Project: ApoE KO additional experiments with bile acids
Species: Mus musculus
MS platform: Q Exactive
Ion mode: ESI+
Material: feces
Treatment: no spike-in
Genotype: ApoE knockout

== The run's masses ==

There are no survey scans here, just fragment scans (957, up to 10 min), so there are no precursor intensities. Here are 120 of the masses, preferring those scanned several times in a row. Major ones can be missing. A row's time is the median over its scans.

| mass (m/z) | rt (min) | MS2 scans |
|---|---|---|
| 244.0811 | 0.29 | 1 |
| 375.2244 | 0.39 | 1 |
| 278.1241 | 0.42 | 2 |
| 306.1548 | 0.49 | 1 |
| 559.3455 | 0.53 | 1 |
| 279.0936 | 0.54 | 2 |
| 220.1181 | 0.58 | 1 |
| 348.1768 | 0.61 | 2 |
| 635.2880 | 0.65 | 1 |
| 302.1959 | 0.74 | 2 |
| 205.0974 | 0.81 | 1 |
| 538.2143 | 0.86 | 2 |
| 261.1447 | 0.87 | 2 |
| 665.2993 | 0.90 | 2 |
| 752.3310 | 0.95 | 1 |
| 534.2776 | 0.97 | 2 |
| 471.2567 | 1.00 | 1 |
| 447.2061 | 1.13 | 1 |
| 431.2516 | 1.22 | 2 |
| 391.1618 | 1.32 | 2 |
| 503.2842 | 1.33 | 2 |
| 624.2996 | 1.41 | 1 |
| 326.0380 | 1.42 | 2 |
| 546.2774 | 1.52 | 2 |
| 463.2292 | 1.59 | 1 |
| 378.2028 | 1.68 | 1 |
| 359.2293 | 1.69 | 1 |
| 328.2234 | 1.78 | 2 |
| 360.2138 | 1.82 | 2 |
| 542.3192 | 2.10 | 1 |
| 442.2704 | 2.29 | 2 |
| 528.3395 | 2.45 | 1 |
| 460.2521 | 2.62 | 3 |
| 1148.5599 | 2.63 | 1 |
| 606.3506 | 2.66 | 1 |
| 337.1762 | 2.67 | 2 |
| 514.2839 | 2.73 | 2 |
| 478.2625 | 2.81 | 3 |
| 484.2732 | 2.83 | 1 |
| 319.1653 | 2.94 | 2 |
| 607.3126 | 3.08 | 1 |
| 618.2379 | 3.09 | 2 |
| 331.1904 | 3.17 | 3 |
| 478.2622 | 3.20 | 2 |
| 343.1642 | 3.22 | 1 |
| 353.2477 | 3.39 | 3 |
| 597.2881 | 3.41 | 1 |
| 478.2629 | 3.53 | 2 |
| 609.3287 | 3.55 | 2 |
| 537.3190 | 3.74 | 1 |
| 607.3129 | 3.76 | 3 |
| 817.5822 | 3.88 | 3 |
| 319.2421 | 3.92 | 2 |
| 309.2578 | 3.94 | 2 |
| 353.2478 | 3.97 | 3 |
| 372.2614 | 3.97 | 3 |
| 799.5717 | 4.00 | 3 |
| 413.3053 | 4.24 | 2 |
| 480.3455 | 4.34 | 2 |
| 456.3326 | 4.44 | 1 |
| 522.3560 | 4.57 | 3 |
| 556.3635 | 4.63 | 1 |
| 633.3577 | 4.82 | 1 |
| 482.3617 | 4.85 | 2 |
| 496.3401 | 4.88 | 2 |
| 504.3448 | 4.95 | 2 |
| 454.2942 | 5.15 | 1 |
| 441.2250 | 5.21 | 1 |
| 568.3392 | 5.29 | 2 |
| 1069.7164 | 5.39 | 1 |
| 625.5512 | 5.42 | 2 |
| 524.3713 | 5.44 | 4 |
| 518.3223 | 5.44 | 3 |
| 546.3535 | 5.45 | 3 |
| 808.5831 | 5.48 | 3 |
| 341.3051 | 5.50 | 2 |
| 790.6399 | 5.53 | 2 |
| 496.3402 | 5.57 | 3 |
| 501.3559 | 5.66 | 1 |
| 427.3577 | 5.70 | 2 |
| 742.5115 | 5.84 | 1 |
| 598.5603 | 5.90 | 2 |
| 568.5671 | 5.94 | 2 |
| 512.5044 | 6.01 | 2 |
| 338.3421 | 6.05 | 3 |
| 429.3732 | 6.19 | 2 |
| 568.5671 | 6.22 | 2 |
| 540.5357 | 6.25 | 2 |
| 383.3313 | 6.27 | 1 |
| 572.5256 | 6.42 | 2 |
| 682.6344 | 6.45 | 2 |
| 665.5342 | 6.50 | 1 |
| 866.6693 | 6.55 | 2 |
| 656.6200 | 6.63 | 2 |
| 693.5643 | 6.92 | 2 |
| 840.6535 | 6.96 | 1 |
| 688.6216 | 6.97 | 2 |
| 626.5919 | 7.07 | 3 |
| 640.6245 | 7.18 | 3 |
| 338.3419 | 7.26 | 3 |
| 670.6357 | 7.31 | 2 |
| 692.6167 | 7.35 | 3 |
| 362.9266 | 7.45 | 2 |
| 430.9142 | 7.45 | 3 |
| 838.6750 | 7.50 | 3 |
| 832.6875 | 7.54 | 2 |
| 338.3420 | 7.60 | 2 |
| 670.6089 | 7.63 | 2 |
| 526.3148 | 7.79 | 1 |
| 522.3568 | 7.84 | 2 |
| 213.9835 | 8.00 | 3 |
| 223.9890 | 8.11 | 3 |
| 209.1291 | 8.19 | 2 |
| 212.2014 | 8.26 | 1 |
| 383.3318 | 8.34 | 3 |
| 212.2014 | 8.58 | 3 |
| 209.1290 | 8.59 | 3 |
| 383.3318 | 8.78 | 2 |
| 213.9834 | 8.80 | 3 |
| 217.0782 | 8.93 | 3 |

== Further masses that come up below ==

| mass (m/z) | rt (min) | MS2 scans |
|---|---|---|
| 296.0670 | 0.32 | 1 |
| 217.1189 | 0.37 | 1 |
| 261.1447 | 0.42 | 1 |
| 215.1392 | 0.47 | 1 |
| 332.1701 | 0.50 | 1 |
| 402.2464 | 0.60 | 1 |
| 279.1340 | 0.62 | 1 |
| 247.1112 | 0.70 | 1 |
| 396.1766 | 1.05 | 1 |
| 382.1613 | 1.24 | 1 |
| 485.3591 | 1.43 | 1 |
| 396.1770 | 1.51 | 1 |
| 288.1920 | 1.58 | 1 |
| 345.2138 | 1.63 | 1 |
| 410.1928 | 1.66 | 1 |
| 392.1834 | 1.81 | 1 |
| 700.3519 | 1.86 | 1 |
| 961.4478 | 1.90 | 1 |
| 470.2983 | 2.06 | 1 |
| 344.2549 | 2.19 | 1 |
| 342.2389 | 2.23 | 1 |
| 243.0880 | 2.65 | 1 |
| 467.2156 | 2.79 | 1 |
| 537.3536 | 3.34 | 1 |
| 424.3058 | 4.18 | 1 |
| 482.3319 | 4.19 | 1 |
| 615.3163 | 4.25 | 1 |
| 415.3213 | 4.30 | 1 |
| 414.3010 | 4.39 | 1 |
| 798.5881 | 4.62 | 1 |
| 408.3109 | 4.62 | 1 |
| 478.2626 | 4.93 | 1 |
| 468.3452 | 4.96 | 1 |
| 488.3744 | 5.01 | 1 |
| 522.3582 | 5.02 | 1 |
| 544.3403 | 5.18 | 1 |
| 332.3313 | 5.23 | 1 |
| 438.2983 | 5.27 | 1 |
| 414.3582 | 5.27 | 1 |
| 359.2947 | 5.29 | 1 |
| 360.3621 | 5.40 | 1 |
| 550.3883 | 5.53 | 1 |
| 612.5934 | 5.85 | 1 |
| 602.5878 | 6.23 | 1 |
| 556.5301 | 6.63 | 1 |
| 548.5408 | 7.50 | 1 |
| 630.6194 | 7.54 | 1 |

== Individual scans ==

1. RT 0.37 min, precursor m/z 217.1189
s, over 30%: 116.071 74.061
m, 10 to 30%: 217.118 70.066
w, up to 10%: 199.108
[M+H]+ of H-thr-pro-oh (C9H16N2O4); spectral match. CC(O)C(N)C(=O)N1CCCC1C(=O)O. (Carboxylic acids and derivatives).
Assigned peaks: 217.118 precursor; 199.108 C9H15N2O3+; 116.071 C5H10NO2+ (*N1CCCC1C(=O)O); 74.061 C3H8NO+; 70.066 C4H8N+ pyrrolinium (proline/pyrrolidine immonium)

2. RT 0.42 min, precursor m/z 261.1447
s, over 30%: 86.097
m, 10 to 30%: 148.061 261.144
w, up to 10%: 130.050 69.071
Neutral formula C11H20N2O5 ([M+H]+); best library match Leu-Glu, SMILES CC(C)CC(N)C(=O)NC(CCC(=O)O)C(=O)O. Alternative with the same formula: Isoleucylglutamate (CCC(C)C(N)C(=O)NC(CCC(=O)O)C(=O)O). Class: Organic acids and derivatives / Carboxylic acids and derivatives.
Assigned peaks: 261.144 precursor; 148.061 C5H10NO4+; 130.050 C5H8NO3+; 86.097 C5H12N+; 69.071 C5H9+

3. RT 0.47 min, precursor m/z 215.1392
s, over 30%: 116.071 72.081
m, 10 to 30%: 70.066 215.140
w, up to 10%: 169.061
[M+H]+, C10H18N2O3, CC(C)C(N)C(=O)N1CCCC1C(=O)O, Valylproline [level 2] Regioisomers cannot be ruled out by MS2. (Organic acids and derivatives > Carboxylic acids and derivatives).
Assigned peaks: 215.140 precursor; 116.071 C5H10NO2+ (*N1CCCC1C(=O)O); 72.081 C4H10N+ valine immonium; 70.066 C4H8N+ pyrrolinium (proline/pyrrolidine immonium)

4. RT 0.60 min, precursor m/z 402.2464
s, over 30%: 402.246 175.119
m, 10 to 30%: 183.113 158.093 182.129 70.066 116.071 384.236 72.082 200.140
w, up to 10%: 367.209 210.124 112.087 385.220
Tentatively glutaminylvalylarginine, CC(C)C(NC(=O)C(N)CCC(N)=O)C(=O)NC(CCCN=C(N)N)C(=O)O or a related isomer (C16H31N7O5, [M+H]+). (p = 0.67). Class: Polypeptides.
Assigned peaks: 402.246 precursor; 385.220 C16H29N6O5+; 384.236 C16H30N7O4+; 367.209 C16H27N6O4+; 210.124 C10H16N3O2+; 200.140 C9H18N3O2+; 183.113 C9H15N2O2+; 182.129 C9H16N3O+; 175.119 C6H15N4O2+; 158.093 C6H12N3O2+; 116.071 C5H10NO2+; 112.087 C5H10N3+; 72.082 C4H10N+; 70.066 C4H8N+

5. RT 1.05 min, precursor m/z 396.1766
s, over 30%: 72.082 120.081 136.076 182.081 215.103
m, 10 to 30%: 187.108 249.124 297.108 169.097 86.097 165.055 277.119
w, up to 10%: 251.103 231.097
Tentatively Asp-Val-Tyr, CC(C)C(NC(=O)C(N)CC(=O)O)C(=O)NC(Cc1ccc(O)cc1)C(=O)O or a related isomer (C18H25N3O7, [M+H]+). (p = 0.57). Class: Polypeptides.
Assigned peaks: 297.108 C13H17N2O6+; 277.119 C14H17N2O4+; 251.103 C12H15N2O4+; 249.124 C13H17N2O3+; 231.097 C9H15N2O5+; 215.103 C9H15N2O4+; 187.108 C8H15N2O3+; 182.081 C9H12NO3+; 169.097 C8H13N2O2+; 165.055 C9H9O3+; 136.076 C8H10NO+; 120.081 C8H10N+; 86.097 C5H12N+; 72.082 C4H10N+

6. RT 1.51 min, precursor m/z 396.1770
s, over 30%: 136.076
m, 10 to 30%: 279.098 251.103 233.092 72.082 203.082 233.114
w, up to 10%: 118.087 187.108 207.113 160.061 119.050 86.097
Tentatively Tyr-Asp-Val, CC(C)C(NC(=O)C(CC(=O)O)NC(=O)C(N)Cc1ccc(O)cc1)C(=O)O or a related isomer (C18H25N3O7, [M+H]+). (p = 0.63).
Assigned peaks: 279.098 C13H15N2O5+; 251.103 C12H15N2O4+; 233.114 C9H17N2O5+; 233.092 C12H13N2O3+; 207.113 C11H15N2O2+; 203.082 C11H11N2O2+; 187.108 C8H15N2O3+; 160.061 C6H10NO4+; 136.076 C8H10NO+; 118.087 C5H12NO2+; 72.082 C4H10N+

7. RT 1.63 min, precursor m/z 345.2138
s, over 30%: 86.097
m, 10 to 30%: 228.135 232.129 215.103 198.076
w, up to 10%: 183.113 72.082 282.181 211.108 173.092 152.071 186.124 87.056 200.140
Tentatively Ile-Asn-Val, CCC(C)C(N)C(=O)NC(CC(N)=O)C(=O)NC(C(=O)O)C(C)C or a related isomer (C15H28N4O5, [M+H]+). (p = 0.52). Class: Polypeptides.
Assigned peaks: 282.181 C14H24N3O3+; 232.129 C9H18N3O4+; 228.135 C10H18N3O3+; 215.103 C9H15N2O4+; 211.108 C10H15N2O3+; 200.140 C9H18N3O2+; 198.076 C9H12NO4+; 186.124 C8H16N3O2+; 183.113 C9H15N2O2+; 173.092 C7H13N2O3+; 152.071 C8H10NO2+; 87.056 C3H7N2O+; 86.097 C5H12N+; 72.082 C4H10N+
Candidates for C15H28N4O5 [M+H]+, with the chance of each: Ile-Asn-Val, CCC(C)C(N)C(=O)NC(CC(N)=O)C(=O)NC(C(=O)O)C(C)C: 0.38; Leu-Asn-Val, CC(C)CC(N)C(=O)NC(CC(N)=O)C(=O)NC(C(=O)O)C(C)C: 0.07; not listed: 0.55

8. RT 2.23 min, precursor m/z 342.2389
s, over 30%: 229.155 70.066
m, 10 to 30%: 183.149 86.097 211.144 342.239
C17H31N3O4, seen as [M+H]+. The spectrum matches diprotin A, CCC(C)C(N)C(=O)N1CCCC1C(=O)NC(C(=O)O)C(C)CC (MSI level 2). No standard was run, so an isomer is possible. (Organic acids and derivatives / Carboxylic acids and derivatives).
Assigned peaks: 342.239 precursor; 229.155 C11H21N2O3+; 211.144 C11H19N2O2+; 183.149 C10H19N2O+; 86.097 C5H12N+; 70.066 C4H8N+

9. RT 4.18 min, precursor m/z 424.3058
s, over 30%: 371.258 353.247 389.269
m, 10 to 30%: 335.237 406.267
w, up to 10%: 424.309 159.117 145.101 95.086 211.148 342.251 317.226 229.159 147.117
[M+NH4]+ of C24H38O5; probably CC(CCC(=O)O)C1CCC2C3C(=O)C(O)C4CC(O)CCC4(C)C3CCC12C or a near isomer. (p = 0.74). Class: Steroids and steroid derivatives.
Assigned peaks: 424.309 precursor; 389.269 C24H37O4+; 371.258 C24H35O3+; 353.247 C24H33O2+; 335.237 C24H31O+; 211.148 C16H19+; 159.117 C12H15+; 145.101 C11H13+; 95.086 C7H11+
Candidates for C24H38O5 [M+NH4]+, with the chance of each: CC(CCC(=O)O)C1CCC2C3C(=O)C(O)C4CC(O)CCC4(C)C3CCC12C: 0.14; not listed: 0.86

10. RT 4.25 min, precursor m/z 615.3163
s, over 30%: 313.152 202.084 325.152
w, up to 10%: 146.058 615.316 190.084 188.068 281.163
[M+Na]+ of C33H44N4O6, probably Urobilinogen, CCC1=C(C)C(Cc2[nH]c(Cc3[nH]c(CC4NC(=O)C(C)=C4CC)c(C)c3CCC(=O)O)c(CCC(=O)O)c2C)NC1=O. (p = 0.74). Class: Tetrapyrroles and derivatives.
Assigned peaks: 615.316 precursor; 313.152 C16H22N2NaO3+; 202.084 C10H13NNaO2+; 190.084 C9H13NNaO2+; 146.058 C7H9NNaO+
Candidates for C33H44N4O6 [M+Na]+, with the chance of each: Urobilinogen, CCC1=C(C)C(Cc2[nH]c(Cc3[nH]c(CC4NC(=O)C(C)=C4CC)c(C)c3CCC(=O)O)c(CCC(=O)O)c2C)NC1=O: 0.74; CCC1=C(C)C(Cc2[nH]c(Cc3[nH]c(CC4NC(=O)C(CC)=C4C)c(C)c3CCC(=O)O)c(CCC(=O)O)c2C)NC1=O: 0.08; not listed: 0.18

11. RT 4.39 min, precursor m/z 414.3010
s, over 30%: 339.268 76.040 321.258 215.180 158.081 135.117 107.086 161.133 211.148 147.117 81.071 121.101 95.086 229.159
C26H43NO5, seen as [M+H-2H2O]+. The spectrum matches Glycoursodeoxycholic acid, CC(CCC(=O)NCC(=O)O)C1CCC2C3C(O)CC4CC(O)CCC4(C)C3CCC12C (MSI level 2). Could also be glycodeoxycholic acid (CC(CCC(=O)NCC(=O)O)C1CCC2C3CCC4CC(O)CCC4(C)C3CC(O)C12C). (Lipids and lipid-like molecules > Steroids and steroid derivatives).
Assigned peaks: 339.268 C24H35O+; 321.258 C24H33+; 229.159 C16H21O+; 215.180 C16H23+; 211.148 C16H19+; 161.133 C12H17+; 158.081 C7H12NO3+; 147.117 C11H15+; 135.117 C10H15+; 121.101 C9H13+; 107.086 C8H11+; 95.086 C7H11+; 81.071 C6H9+; 76.040 C2H6NO2+

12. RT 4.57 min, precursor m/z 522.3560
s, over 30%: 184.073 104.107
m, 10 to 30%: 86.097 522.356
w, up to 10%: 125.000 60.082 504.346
Lipid: LPC 18:1 (C26H52NO7P, [M+H]+). Double-bond position and branching are not determined.
Assigned peaks: 522.356 precursor; 504.346 C26H51NO6P+; 184.073 C5H15NO4P+; 125.000 C2H6O4P+; 104.107 C5H14NO+; 86.097 C5H12N+; 60.082 C3H10N+

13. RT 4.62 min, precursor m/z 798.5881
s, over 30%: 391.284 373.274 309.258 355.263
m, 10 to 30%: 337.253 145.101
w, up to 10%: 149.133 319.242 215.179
[2M+NH4]+ of C24H38O4; probably 12-Ketolithocholic acid, CC(CCC(=O)O)C1CCC2C3CCC4CC(O)CCC4(C)C3CC(=O)C12C or a near isomer. (p = 0.73). Class: Steroids and steroid derivatives. Another ion of the same compound would help confirm this.
Assigned peaks: 391.284 C24H39O4+; 373.274 C24H37O3+; 355.263 C24H35O2+; 337.253 C24H33O+; 319.242 C24H31+; 309.258 C23H33+; 149.133 C11H17+; 145.101 C11H13+

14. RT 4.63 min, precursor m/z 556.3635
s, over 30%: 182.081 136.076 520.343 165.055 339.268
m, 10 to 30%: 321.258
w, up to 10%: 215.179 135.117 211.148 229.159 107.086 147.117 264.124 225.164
[M+H]+ of C33H49NO6: Tyr-DCA, CC(CCC(=O)NC(Cc1ccc(O)cc1)C(=O)O)C1CCC2C3CCC4CC(O)CCC4(C)C3CC(O)C12C, or an isomer much like it. (p = 0.97). Class: Steroids and steroid derivatives.
Assigned peaks: 520.343 C33H46NO4+; 339.268 C24H35O+; 321.258 C24H33+; 264.124 C14H18NO4+; 229.159 C16H21O+; 225.164 C17H21+; 215.179 C16H23+; 211.148 C16H19+; 182.081 C9H12NO3+; 165.055 C9H9O3+; 147.117 C11H15+; 136.076 C8H10NO+; 135.117 C10H15+; 107.086 C8H11+
Candidates for C33H49NO6 [M+H]+, with the chance of each: Tyr-DCA, CC(CCC(=O)NC(Cc1ccc(O)cc1)C(=O)O)C1CCC2C3CCC4CC(O)CCC4(C)C3CC(O)C12C: 0.44; Tyr-CDCA, CC(CCC(=O)NC(Cc1ccc(O)cc1)C(=O)O)C1CCC2C3C(O)CC4CC(O)CCC4(C)C3CCC12C: 0.08; not listed: 0.48

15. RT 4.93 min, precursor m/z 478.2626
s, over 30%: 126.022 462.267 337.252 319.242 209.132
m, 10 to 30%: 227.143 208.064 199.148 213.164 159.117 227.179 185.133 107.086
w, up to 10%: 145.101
Tentatively CC(CCC(=O)NCCS(=O)(=O)O)C1CCC2C3C(O)CC4CC(=O)CCC4(C)C3CC(O)C12C or a related isomer (C26H43NO7S, [M+H-2H2O]+). (p = 0.57).
Assigned peaks: 337.252 C24H33O+; 319.242 C24H31+; 227.143 C16H19O+; 213.164 C16H21+; 209.132 C16H17+; 208.064 C7H14NO4S+; 199.148 C15H19+; 185.133 C14H17+; 159.117 C12H15+; 145.101 C11H13+; 126.022 C2H8NO3S+; 107.086 C8H11+

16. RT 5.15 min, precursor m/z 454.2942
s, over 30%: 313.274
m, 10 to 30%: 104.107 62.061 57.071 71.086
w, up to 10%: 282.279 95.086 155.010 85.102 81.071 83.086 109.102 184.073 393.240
Level 3: LPE 16:0 | C21H44NO7P | [M+H]+.
Assigned peaks: 313.274 C19H37O3+; 282.279 C18H36NO+; 155.010 C3H8O5P+; 109.102 C8H13+; 95.086 C7H11+; 85.102 C6H13+; 83.086 C6H11+; 81.071 C6H9+; 71.086 C5H11+; 62.061 C2H8NO+; 57.071 C4H9+

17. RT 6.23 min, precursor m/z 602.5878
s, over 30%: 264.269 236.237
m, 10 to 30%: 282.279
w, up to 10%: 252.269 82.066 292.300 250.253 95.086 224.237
[M+H-H2O]+ of Cer 40:2;O2, C40H77NO3 (rule-based lipid annotation). Sum composition; the individual chains are not resolved.
Assigned peaks: 292.300 C20H38N+; 282.279 C18H36NO+; 264.269 C18H34N+; 252.269 C17H34N+; 236.237 C16H30N+; 82.066 C5H8N+

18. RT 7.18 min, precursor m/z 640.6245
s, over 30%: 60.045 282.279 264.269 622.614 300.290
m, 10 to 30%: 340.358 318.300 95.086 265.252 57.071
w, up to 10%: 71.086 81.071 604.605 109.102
Tentatively the lipid Cer 40:0;O3 (C40H81NO4, [M+H]+). (p = 0.63).
Assigned peaks: 622.614 C40H80NO3+; 604.605 C40H78NO2+; 340.358 C22H46NO+; 318.300 C18H40NO3+; 300.290 C18H38NO2+; 282.279 C18H36NO+; 264.269 C18H34N+; 109.102 C8H13+; 95.086 C7H11+; 81.071 C6H9+; 71.086 C5H11+; 60.045 C2H6NO+; 57.071 C4H9+

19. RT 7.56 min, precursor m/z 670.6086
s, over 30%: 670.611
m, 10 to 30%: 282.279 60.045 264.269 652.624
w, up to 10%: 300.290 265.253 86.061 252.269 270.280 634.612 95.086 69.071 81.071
Likely the lipid Cer 42:2;O2 (C42H81NO3, [M+Na]+). Another ion of the same compound would help confirm this. (p = 0.77).
Assigned peaks: 670.611 precursor; 300.290 C18H38NO2+; 282.279 C18H36NO+; 270.280 C17H36NO+; 265.253 C18H33O+; 264.269 C18H34N+; 252.269 C17H34N+; 95.086 C7H11+; 86.061 C4H8NO+; 81.071 C6H9+; 69.071 C5H9+; 60.045 C2H6NO+

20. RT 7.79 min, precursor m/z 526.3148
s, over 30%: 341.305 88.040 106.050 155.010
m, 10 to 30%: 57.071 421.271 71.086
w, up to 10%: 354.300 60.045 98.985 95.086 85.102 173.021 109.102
Tentative: LPS 18:0 (C24H48NO9P, [M+H]+). (lysophosphatidylserine).
Assigned peaks: 421.271 C21H42O6P+; 354.300 C21H40NO3+; 341.305 C21H41O3+; 173.021 C3H10O6P+; 155.010 C3H8O5P+; 109.102 C8H13+; 106.050 C3H8NO3+; 98.985 H4O4P+; 95.086 C7H11+

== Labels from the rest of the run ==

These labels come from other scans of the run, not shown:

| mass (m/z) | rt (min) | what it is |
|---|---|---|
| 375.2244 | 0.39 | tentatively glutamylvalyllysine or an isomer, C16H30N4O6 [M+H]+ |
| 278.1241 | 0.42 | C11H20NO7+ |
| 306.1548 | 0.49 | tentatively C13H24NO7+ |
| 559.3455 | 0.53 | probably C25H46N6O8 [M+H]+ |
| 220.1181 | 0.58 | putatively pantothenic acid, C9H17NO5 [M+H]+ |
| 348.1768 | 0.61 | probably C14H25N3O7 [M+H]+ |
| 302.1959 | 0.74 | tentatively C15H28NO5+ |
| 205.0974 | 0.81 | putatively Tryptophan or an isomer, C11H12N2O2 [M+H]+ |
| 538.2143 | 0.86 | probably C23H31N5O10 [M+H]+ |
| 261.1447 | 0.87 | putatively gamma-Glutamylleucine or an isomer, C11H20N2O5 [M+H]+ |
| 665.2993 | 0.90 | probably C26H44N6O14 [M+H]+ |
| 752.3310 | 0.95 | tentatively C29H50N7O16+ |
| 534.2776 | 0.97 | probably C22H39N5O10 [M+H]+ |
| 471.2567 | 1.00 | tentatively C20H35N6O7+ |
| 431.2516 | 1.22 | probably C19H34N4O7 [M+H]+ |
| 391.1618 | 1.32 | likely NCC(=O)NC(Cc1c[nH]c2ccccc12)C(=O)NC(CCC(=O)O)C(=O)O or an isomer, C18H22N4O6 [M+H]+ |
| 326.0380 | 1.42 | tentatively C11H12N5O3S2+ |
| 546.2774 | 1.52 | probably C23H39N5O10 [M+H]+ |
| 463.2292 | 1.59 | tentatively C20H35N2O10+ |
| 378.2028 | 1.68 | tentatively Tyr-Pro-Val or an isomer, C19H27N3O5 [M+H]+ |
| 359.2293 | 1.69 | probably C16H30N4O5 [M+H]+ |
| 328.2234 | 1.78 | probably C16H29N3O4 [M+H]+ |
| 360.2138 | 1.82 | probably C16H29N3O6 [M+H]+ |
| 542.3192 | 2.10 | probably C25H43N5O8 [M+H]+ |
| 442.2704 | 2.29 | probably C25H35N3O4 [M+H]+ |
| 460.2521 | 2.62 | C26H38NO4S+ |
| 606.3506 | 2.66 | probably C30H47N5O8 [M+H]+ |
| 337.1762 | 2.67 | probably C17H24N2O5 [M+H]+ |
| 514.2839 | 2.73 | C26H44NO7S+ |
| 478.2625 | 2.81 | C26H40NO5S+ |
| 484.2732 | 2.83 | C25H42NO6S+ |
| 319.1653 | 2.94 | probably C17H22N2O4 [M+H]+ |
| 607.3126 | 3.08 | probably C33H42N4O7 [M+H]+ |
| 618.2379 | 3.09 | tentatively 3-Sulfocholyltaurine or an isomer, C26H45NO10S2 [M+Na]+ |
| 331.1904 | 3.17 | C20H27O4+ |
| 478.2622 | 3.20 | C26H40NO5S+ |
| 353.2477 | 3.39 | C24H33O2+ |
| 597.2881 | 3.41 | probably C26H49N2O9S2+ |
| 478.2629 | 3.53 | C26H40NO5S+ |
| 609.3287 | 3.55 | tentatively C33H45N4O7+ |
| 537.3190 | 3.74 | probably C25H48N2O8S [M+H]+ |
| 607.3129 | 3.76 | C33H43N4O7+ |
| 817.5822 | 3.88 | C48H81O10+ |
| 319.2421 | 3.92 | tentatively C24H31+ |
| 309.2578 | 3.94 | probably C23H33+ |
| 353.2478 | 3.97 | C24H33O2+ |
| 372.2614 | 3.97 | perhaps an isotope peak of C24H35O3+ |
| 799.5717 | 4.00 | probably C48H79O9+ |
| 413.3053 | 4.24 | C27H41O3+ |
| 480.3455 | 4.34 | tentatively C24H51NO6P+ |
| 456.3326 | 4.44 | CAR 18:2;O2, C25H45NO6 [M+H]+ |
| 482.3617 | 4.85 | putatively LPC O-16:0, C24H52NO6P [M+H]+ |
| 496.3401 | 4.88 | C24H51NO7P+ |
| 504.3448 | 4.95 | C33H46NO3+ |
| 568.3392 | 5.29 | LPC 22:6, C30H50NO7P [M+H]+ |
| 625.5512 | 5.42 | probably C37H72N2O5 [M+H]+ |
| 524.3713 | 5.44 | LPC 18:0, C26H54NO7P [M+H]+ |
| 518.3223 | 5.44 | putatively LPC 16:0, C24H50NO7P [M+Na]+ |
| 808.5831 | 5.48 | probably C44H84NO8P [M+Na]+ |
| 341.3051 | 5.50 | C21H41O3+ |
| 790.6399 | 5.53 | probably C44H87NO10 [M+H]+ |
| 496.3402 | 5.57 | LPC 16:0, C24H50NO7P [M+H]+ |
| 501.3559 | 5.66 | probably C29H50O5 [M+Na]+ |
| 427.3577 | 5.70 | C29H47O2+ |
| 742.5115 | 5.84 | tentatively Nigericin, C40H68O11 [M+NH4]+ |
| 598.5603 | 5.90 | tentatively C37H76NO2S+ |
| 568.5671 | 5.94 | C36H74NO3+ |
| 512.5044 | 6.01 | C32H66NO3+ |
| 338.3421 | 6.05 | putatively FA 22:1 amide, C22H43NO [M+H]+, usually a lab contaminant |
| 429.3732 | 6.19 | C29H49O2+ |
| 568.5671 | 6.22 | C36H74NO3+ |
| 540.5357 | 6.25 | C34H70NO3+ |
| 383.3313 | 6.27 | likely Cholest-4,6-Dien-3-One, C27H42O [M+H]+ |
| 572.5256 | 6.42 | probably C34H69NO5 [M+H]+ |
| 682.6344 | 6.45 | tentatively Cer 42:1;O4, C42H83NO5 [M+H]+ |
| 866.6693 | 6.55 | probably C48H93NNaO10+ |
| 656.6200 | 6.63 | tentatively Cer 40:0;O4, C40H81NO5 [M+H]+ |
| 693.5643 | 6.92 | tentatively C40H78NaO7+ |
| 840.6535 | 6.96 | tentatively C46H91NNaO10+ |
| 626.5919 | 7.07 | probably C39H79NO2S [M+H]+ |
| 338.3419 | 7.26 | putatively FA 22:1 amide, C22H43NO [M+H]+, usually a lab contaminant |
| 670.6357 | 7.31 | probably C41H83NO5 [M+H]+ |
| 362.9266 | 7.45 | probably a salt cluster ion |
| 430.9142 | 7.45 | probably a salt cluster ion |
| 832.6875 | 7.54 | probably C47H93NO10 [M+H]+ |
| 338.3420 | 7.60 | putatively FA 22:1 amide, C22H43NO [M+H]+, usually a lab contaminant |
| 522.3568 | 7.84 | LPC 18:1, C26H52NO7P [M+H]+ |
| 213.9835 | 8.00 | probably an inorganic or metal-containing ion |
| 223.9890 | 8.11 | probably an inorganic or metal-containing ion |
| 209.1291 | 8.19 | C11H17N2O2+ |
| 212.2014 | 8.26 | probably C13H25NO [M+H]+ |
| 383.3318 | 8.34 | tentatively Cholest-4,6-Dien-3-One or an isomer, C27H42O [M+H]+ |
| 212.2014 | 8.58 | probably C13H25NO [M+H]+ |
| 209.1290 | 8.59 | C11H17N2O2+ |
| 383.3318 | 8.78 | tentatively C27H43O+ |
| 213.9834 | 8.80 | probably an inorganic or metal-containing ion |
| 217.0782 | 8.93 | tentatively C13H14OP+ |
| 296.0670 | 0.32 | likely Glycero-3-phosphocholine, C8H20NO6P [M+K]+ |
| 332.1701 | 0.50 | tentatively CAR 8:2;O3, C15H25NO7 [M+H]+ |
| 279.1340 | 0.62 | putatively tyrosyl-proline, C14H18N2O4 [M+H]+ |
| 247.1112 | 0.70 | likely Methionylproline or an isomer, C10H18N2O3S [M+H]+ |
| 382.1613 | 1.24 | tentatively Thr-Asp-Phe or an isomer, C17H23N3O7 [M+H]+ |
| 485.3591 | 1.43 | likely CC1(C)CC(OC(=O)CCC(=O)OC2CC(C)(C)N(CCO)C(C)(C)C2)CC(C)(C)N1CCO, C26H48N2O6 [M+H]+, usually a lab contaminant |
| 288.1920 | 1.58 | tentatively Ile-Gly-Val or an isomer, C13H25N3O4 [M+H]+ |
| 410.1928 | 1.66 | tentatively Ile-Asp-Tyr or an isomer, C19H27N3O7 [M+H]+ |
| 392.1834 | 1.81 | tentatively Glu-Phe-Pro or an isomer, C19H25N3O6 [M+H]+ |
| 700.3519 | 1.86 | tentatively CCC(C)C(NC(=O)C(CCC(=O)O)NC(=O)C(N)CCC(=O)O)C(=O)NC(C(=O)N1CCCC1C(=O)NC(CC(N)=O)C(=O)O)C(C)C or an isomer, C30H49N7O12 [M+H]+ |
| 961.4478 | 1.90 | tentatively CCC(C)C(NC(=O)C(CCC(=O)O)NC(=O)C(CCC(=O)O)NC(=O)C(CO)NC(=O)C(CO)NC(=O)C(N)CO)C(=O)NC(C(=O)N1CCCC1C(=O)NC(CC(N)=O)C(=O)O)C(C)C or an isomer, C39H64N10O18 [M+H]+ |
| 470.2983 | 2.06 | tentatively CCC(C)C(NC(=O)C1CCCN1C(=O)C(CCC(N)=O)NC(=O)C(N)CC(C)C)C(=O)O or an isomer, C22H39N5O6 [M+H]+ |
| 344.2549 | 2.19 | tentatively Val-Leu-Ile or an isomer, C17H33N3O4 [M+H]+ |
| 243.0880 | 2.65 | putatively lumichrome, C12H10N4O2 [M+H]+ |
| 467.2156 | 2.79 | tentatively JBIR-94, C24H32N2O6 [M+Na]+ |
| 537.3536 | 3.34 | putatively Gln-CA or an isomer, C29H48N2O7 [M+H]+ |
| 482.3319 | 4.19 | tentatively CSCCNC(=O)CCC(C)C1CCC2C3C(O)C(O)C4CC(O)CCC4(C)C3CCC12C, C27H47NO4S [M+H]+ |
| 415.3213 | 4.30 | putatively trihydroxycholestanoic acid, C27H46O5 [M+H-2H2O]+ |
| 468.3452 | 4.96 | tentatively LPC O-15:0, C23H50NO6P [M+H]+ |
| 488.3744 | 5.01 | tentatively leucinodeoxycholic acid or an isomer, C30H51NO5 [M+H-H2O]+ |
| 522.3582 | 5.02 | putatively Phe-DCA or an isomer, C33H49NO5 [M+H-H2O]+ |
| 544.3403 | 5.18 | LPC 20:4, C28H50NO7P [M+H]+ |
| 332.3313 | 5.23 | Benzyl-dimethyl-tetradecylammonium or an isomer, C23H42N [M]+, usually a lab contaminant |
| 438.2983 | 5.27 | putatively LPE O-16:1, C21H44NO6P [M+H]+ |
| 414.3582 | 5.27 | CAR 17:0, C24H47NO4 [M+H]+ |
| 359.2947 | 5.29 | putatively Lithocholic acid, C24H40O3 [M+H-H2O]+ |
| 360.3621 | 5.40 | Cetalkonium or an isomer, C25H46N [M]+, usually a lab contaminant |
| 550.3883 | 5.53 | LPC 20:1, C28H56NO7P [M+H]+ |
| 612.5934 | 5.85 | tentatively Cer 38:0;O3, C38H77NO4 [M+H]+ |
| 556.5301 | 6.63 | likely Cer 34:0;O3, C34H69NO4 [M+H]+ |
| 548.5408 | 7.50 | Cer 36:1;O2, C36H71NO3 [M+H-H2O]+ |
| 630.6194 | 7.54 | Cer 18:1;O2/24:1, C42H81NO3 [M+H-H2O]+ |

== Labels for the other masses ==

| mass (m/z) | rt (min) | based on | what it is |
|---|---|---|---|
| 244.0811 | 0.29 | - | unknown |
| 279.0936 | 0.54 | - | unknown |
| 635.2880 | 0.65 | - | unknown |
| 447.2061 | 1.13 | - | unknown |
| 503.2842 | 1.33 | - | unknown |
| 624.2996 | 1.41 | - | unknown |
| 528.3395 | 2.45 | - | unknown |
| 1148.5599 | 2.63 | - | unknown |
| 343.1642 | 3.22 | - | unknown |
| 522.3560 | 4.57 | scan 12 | LPC 18:1, C26H52NO7P [M+H]+ |
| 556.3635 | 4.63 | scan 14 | Tyr-DCA or an isomer, C33H49NO6 [M+H]+ |
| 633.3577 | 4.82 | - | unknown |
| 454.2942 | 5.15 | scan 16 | LPE 16:0, C21H44NO7P [M+H]+ |
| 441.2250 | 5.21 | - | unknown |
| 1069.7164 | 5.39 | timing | probably [2M+Na]+ of the molecule that gives 524.3713 (LPC 18:0) |
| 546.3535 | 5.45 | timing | probably [M+Na]+ of the molecule that gives 524.3713 (LPC 18:0) |
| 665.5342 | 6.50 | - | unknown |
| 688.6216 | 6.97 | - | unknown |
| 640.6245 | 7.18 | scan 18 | tentatively Cer 40:0;O3, C40H81NO4 [M+H]+ |
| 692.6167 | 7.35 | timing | probably [M+Na]+ of the molecule that gives 670.6357 (C41H83NO5) |
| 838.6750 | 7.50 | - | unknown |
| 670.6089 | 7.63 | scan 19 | likely Cer 42:2;O2, C42H81NO3 [M+Na]+ |
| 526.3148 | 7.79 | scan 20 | tentatively LPS 18:0 or an isomer, C24H48NO9P [M+H]+ |
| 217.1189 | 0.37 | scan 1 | putatively H-thr-pro-oh, C9H16N2O4 [M+H]+ |
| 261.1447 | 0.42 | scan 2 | putatively Leu-Glu or an isomer, C11H20N2O5 [M+H]+ |
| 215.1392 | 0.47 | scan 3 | putatively Valylproline, C10H18N2O3 [M+H]+ |
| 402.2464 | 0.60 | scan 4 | tentatively glutaminylvalylarginine or an isomer, C16H31N7O5 [M+H]+ |
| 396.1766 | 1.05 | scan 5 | tentatively Asp-Val-Tyr or an isomer, C18H25N3O7 [M+H]+ |
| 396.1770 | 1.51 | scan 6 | tentatively Tyr-Asp-Val or an isomer, C18H25N3O7 [M+H]+ |
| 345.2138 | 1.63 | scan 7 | tentatively Ile-Asn-Val or an isomer, C15H28N4O5 [M+H]+ |
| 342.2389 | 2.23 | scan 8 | putatively diprotin A or an isomer, C17H31N3O4 [M+H]+ |
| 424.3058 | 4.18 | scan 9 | likely CC(CCC(=O)O)C1CCC2C3C(=O)C(O)C4CC(O)CCC4(C)C3CCC12C or an isomer, C24H38O5 [M+NH4]+ |
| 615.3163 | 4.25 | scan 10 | likely Urobilinogen, C33H44N4O6 [M+Na]+ |
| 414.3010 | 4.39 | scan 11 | putatively Glycoursodeoxycholic acid or an isomer, C26H43NO5 [M+H-2H2O]+ |
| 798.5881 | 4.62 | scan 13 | likely 12-Ketolithocholic acid or an isomer, C24H38O4 [2M+NH4]+ |
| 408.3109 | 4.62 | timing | probably [M+NH4]+ of the molecule that gives 798.5881 (likely 12-Ketolithocholic acid or an isomer) |
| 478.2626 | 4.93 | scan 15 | tentatively CC(CCC(=O)NCCS(=O)(=O)O)C1CCC2C3C(O)CC4CC(=O)CCC4(C)C3CC(O)C12C or an isomer, C26H43NO7S [M+H-2H2O]+ |
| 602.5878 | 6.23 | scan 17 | Cer 40:2;O2, C40H77NO3 [M+H-H2O]+ |

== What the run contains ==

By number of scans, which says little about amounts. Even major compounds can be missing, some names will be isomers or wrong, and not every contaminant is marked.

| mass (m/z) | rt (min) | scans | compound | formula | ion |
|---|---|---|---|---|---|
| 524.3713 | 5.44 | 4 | LPC 18:0 | C26H54NO7P | [M+H]+ |
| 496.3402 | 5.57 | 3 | LPC 16:0 | C24H50NO7P | [M+H]+ |
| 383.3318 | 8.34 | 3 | tentatively Cholest-4,6-Dien-3-One or an isomer | C27H42O | [M+H]+ |
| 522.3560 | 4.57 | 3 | LPC 18:1 | C26H52NO7P | [M+H]+ |
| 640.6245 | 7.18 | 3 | tentatively Cer 40:0;O3 | C40H81NO4 | [M+H]+ |
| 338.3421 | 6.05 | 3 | putatively FA 22:1 amide, usually a lab contaminant | C22H43NO | [M+H]+ |
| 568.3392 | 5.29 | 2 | LPC 22:6 | C30H50NO7P | [M+H]+ |
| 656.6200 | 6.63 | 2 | tentatively Cer 40:0;O4 | C40H81NO5 | [M+H]+ |
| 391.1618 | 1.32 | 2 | likely NCC(=O)NC(Cc1c[nH]c2ccccc12)C(=O)NC(CCC(=O)O)C(=O)O or an isomer | C18H22N4O6 | [M+H]+ |
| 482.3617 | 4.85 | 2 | putatively LPC O-16:0 | C24H52NO6P | [M+H]+ |
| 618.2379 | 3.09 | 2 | tentatively 3-Sulfocholyltaurine or an isomer | C26H45NO10S2 | [M+Na]+ |
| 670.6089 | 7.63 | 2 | likely Cer 42:2;O2 | C42H81NO3 | [M+Na]+ |
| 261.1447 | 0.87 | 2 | putatively gamma-Glutamylleucine or an isomer | C11H20N2O5 | [M+H]+ |
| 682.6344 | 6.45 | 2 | tentatively Cer 42:1;O4 | C42H83NO5 | [M+H]+ |
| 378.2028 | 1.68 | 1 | tentatively Tyr-Pro-Val or an isomer | C19H27N3O5 | [M+H]+ |
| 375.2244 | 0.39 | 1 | tentatively glutamylvalyllysine or an isomer | C16H30N4O6 | [M+H]+ |
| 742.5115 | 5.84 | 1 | tentatively Nigericin | C40H68O11 | [M+NH4]+ |
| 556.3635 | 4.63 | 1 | Tyr-DCA or an isomer | C33H49NO6 | [M+H]+ |
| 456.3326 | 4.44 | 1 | CAR 18:2;O2 | C25H45NO6 | [M+H]+ |
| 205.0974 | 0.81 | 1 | putatively Tryptophan or an isomer | C11H12N2O2 | [M+H]+ |
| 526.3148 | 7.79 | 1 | tentatively LPS 18:0 or an isomer | C24H48NO9P | [M+H]+ |
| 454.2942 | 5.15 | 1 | LPE 16:0 | C21H44NO7P | [M+H]+ |
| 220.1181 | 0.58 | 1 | putatively pantothenic acid | C9H17NO5 | [M+H]+ |
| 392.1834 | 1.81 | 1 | tentatively Glu-Phe-Pro or an isomer | C19H25N3O6 | [M+H]+ |
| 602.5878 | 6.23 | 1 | Cer 40:2;O2 | C40H77NO3 | [M+H-H2O]+ |
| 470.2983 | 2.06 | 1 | tentatively CCC(C)C(NC(=O)C1CCCN1C(=O)C(CCC(N)=O)NC(=O)C(N)CC(C)C)C(=O)O or an isomer | C22H39N5O6 | [M+H]+ |
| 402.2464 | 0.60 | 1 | tentatively glutaminylvalylarginine or an isomer | C16H31N7O5 | [M+H]+ |
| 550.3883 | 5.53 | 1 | LPC 20:1 | C28H56NO7P | [M+H]+ |
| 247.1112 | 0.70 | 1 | likely Methionylproline or an isomer | C10H18N2O3S | [M+H]+ |
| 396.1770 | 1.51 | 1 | tentatively Tyr-Asp-Val or an isomer | C18H25N3O7 | [M+H]+ |
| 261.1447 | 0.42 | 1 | putatively Leu-Glu or an isomer | C11H20N2O5 | [M+H]+ |
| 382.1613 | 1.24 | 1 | tentatively Thr-Asp-Phe or an isomer | C17H23N3O7 | [M+H]+ |
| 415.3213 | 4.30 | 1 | putatively trihydroxycholestanoic acid | C27H46O5 | [M+H-2H2O]+ |
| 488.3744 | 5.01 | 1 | tentatively leucinodeoxycholic acid or an isomer | C30H51NO5 | [M+H-H2O]+ |
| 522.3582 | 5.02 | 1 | putatively Phe-DCA or an isomer | C33H49NO5 | [M+H-H2O]+ |
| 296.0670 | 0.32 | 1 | likely Glycero-3-phosphocholine | C8H20NO6P | [M+K]+ |
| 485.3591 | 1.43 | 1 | likely CC1(C)CC(OC(=O)CCC(=O)OC2CC(C)(C)N(CCO)C(C)(C)C2)CC(C)(C)N1CCO, usually a lab contaminant | C26H48N2O6 | [M+H]+ |
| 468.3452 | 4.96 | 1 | tentatively LPC O-15:0 | C23H50NO6P | [M+H]+ |
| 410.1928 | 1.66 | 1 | tentatively Ile-Asp-Tyr or an isomer | C19H27N3O7 | [M+H]+ |
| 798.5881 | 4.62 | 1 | likely 12-Ketolithocholic acid or an isomer | C24H38O4 | [2M+NH4]+ |
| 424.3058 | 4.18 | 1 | likely CC(CCC(=O)O)C1CCC2C3C(=O)C(O)C4CC(O)CCC4(C)C3CCC12C or an isomer | C24H38O5 | [M+NH4]+ |
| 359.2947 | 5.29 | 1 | putatively Lithocholic acid | C24H40O3 | [M+H-H2O]+ |
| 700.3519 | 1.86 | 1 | tentatively CCC(C)C(NC(=O)C(CCC(=O)O)NC(=O)C(N)CCC(=O)O)C(=O)NC(C(=O)N1CCCC1C(=O)NC(CC(N)=O)C(=O)O)C(C)C or an isomer | C30H49N7O12 | [M+H]+ |
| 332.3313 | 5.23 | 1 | Benzyl-dimethyl-tetradecylammonium or an isomer, usually a lab contaminant | C23H42N | [M]+ |
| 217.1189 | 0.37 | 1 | putatively H-thr-pro-oh | C9H16N2O4 | [M+H]+ |
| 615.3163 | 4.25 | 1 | likely Urobilinogen | C33H44N4O6 | [M+Na]+ |
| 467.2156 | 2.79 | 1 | tentatively JBIR-94 | C24H32N2O6 | [M+Na]+ |
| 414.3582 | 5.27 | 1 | CAR 17:0 | C24H47NO4 | [M+H]+ |
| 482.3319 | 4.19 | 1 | tentatively CSCCNC(=O)CCC(C)C1CCC2C3C(O)C(O)C4CC(O)CCC4(C)C3CCC12C | C27H47NO4S | [M+H]+ |
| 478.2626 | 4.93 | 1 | tentatively CC(CCC(=O)NCCS(=O)(=O)O)C1CCC2C3C(O)CC4CC(=O)CCC4(C)C3CC(O)C12C or an isomer | C26H43NO7S | [M+H-2H2O]+ |
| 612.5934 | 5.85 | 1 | tentatively Cer 38:0;O3 | C38H77NO4 | [M+H]+ |
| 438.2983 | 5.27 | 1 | putatively LPE O-16:1 | C21H44NO6P | [M+H]+ |
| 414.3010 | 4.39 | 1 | putatively Glycoursodeoxycholic acid or an isomer | C26H43NO5 | [M+H-2H2O]+ |
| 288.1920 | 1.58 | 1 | tentatively Ile-Gly-Val or an isomer | C13H25N3O4 | [M+H]+ |
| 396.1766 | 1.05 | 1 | tentatively Asp-Val-Tyr or an isomer | C18H25N3O7 | [M+H]+ |
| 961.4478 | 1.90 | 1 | tentatively CCC(C)C(NC(=O)C(CCC(=O)O)NC(=O)C(CCC(=O)O)NC(=O)C(CO)NC(=O)C(CO)NC(=O)C(N)CO)C(=O)NC(C(=O)N1CCCC1C(=O)NC(CC(N)=O)C(=O)O)C(C)C or an isomer | C39H64N10O18 | [M+H]+ |
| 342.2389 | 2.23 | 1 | putatively diprotin A or an isomer | C17H31N3O4 | [M+H]+ |
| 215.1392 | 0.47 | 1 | putatively Valylproline | C10H18N2O3 | [M+H]+ |
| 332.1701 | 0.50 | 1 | tentatively CAR 8:2;O3 | C15H25NO7 | [M+H]+ |
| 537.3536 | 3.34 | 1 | putatively Gln-CA or an isomer | C29H48N2O7 | [M+H]+ |
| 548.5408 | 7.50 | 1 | Cer 36:1;O2 | C36H71NO3 | [M+H-H2O]+ |
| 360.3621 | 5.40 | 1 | Cetalkonium or an isomer, usually a lab contaminant | C25H46N | [M]+ |
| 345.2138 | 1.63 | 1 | tentatively Ile-Asn-Val or an isomer | C15H28N4O5 | [M+H]+ |
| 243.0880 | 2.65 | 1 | putatively lumichrome | C12H10N4O2 | [M+H]+ |
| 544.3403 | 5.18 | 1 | LPC 20:4 | C28H50NO7P | [M+H]+ |
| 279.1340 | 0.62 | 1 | putatively tyrosyl-proline | C14H18N2O4 | [M+H]+ |
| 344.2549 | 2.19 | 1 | tentatively Val-Leu-Ile or an isomer | C17H33N3O4 | [M+H]+ |
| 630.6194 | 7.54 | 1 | Cer 18:1;O2/24:1 | C42H81NO3 | [M+H-H2O]+ |
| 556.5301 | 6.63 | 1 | likely Cer 34:0;O3 | C34H69NO4 | [M+H]+ |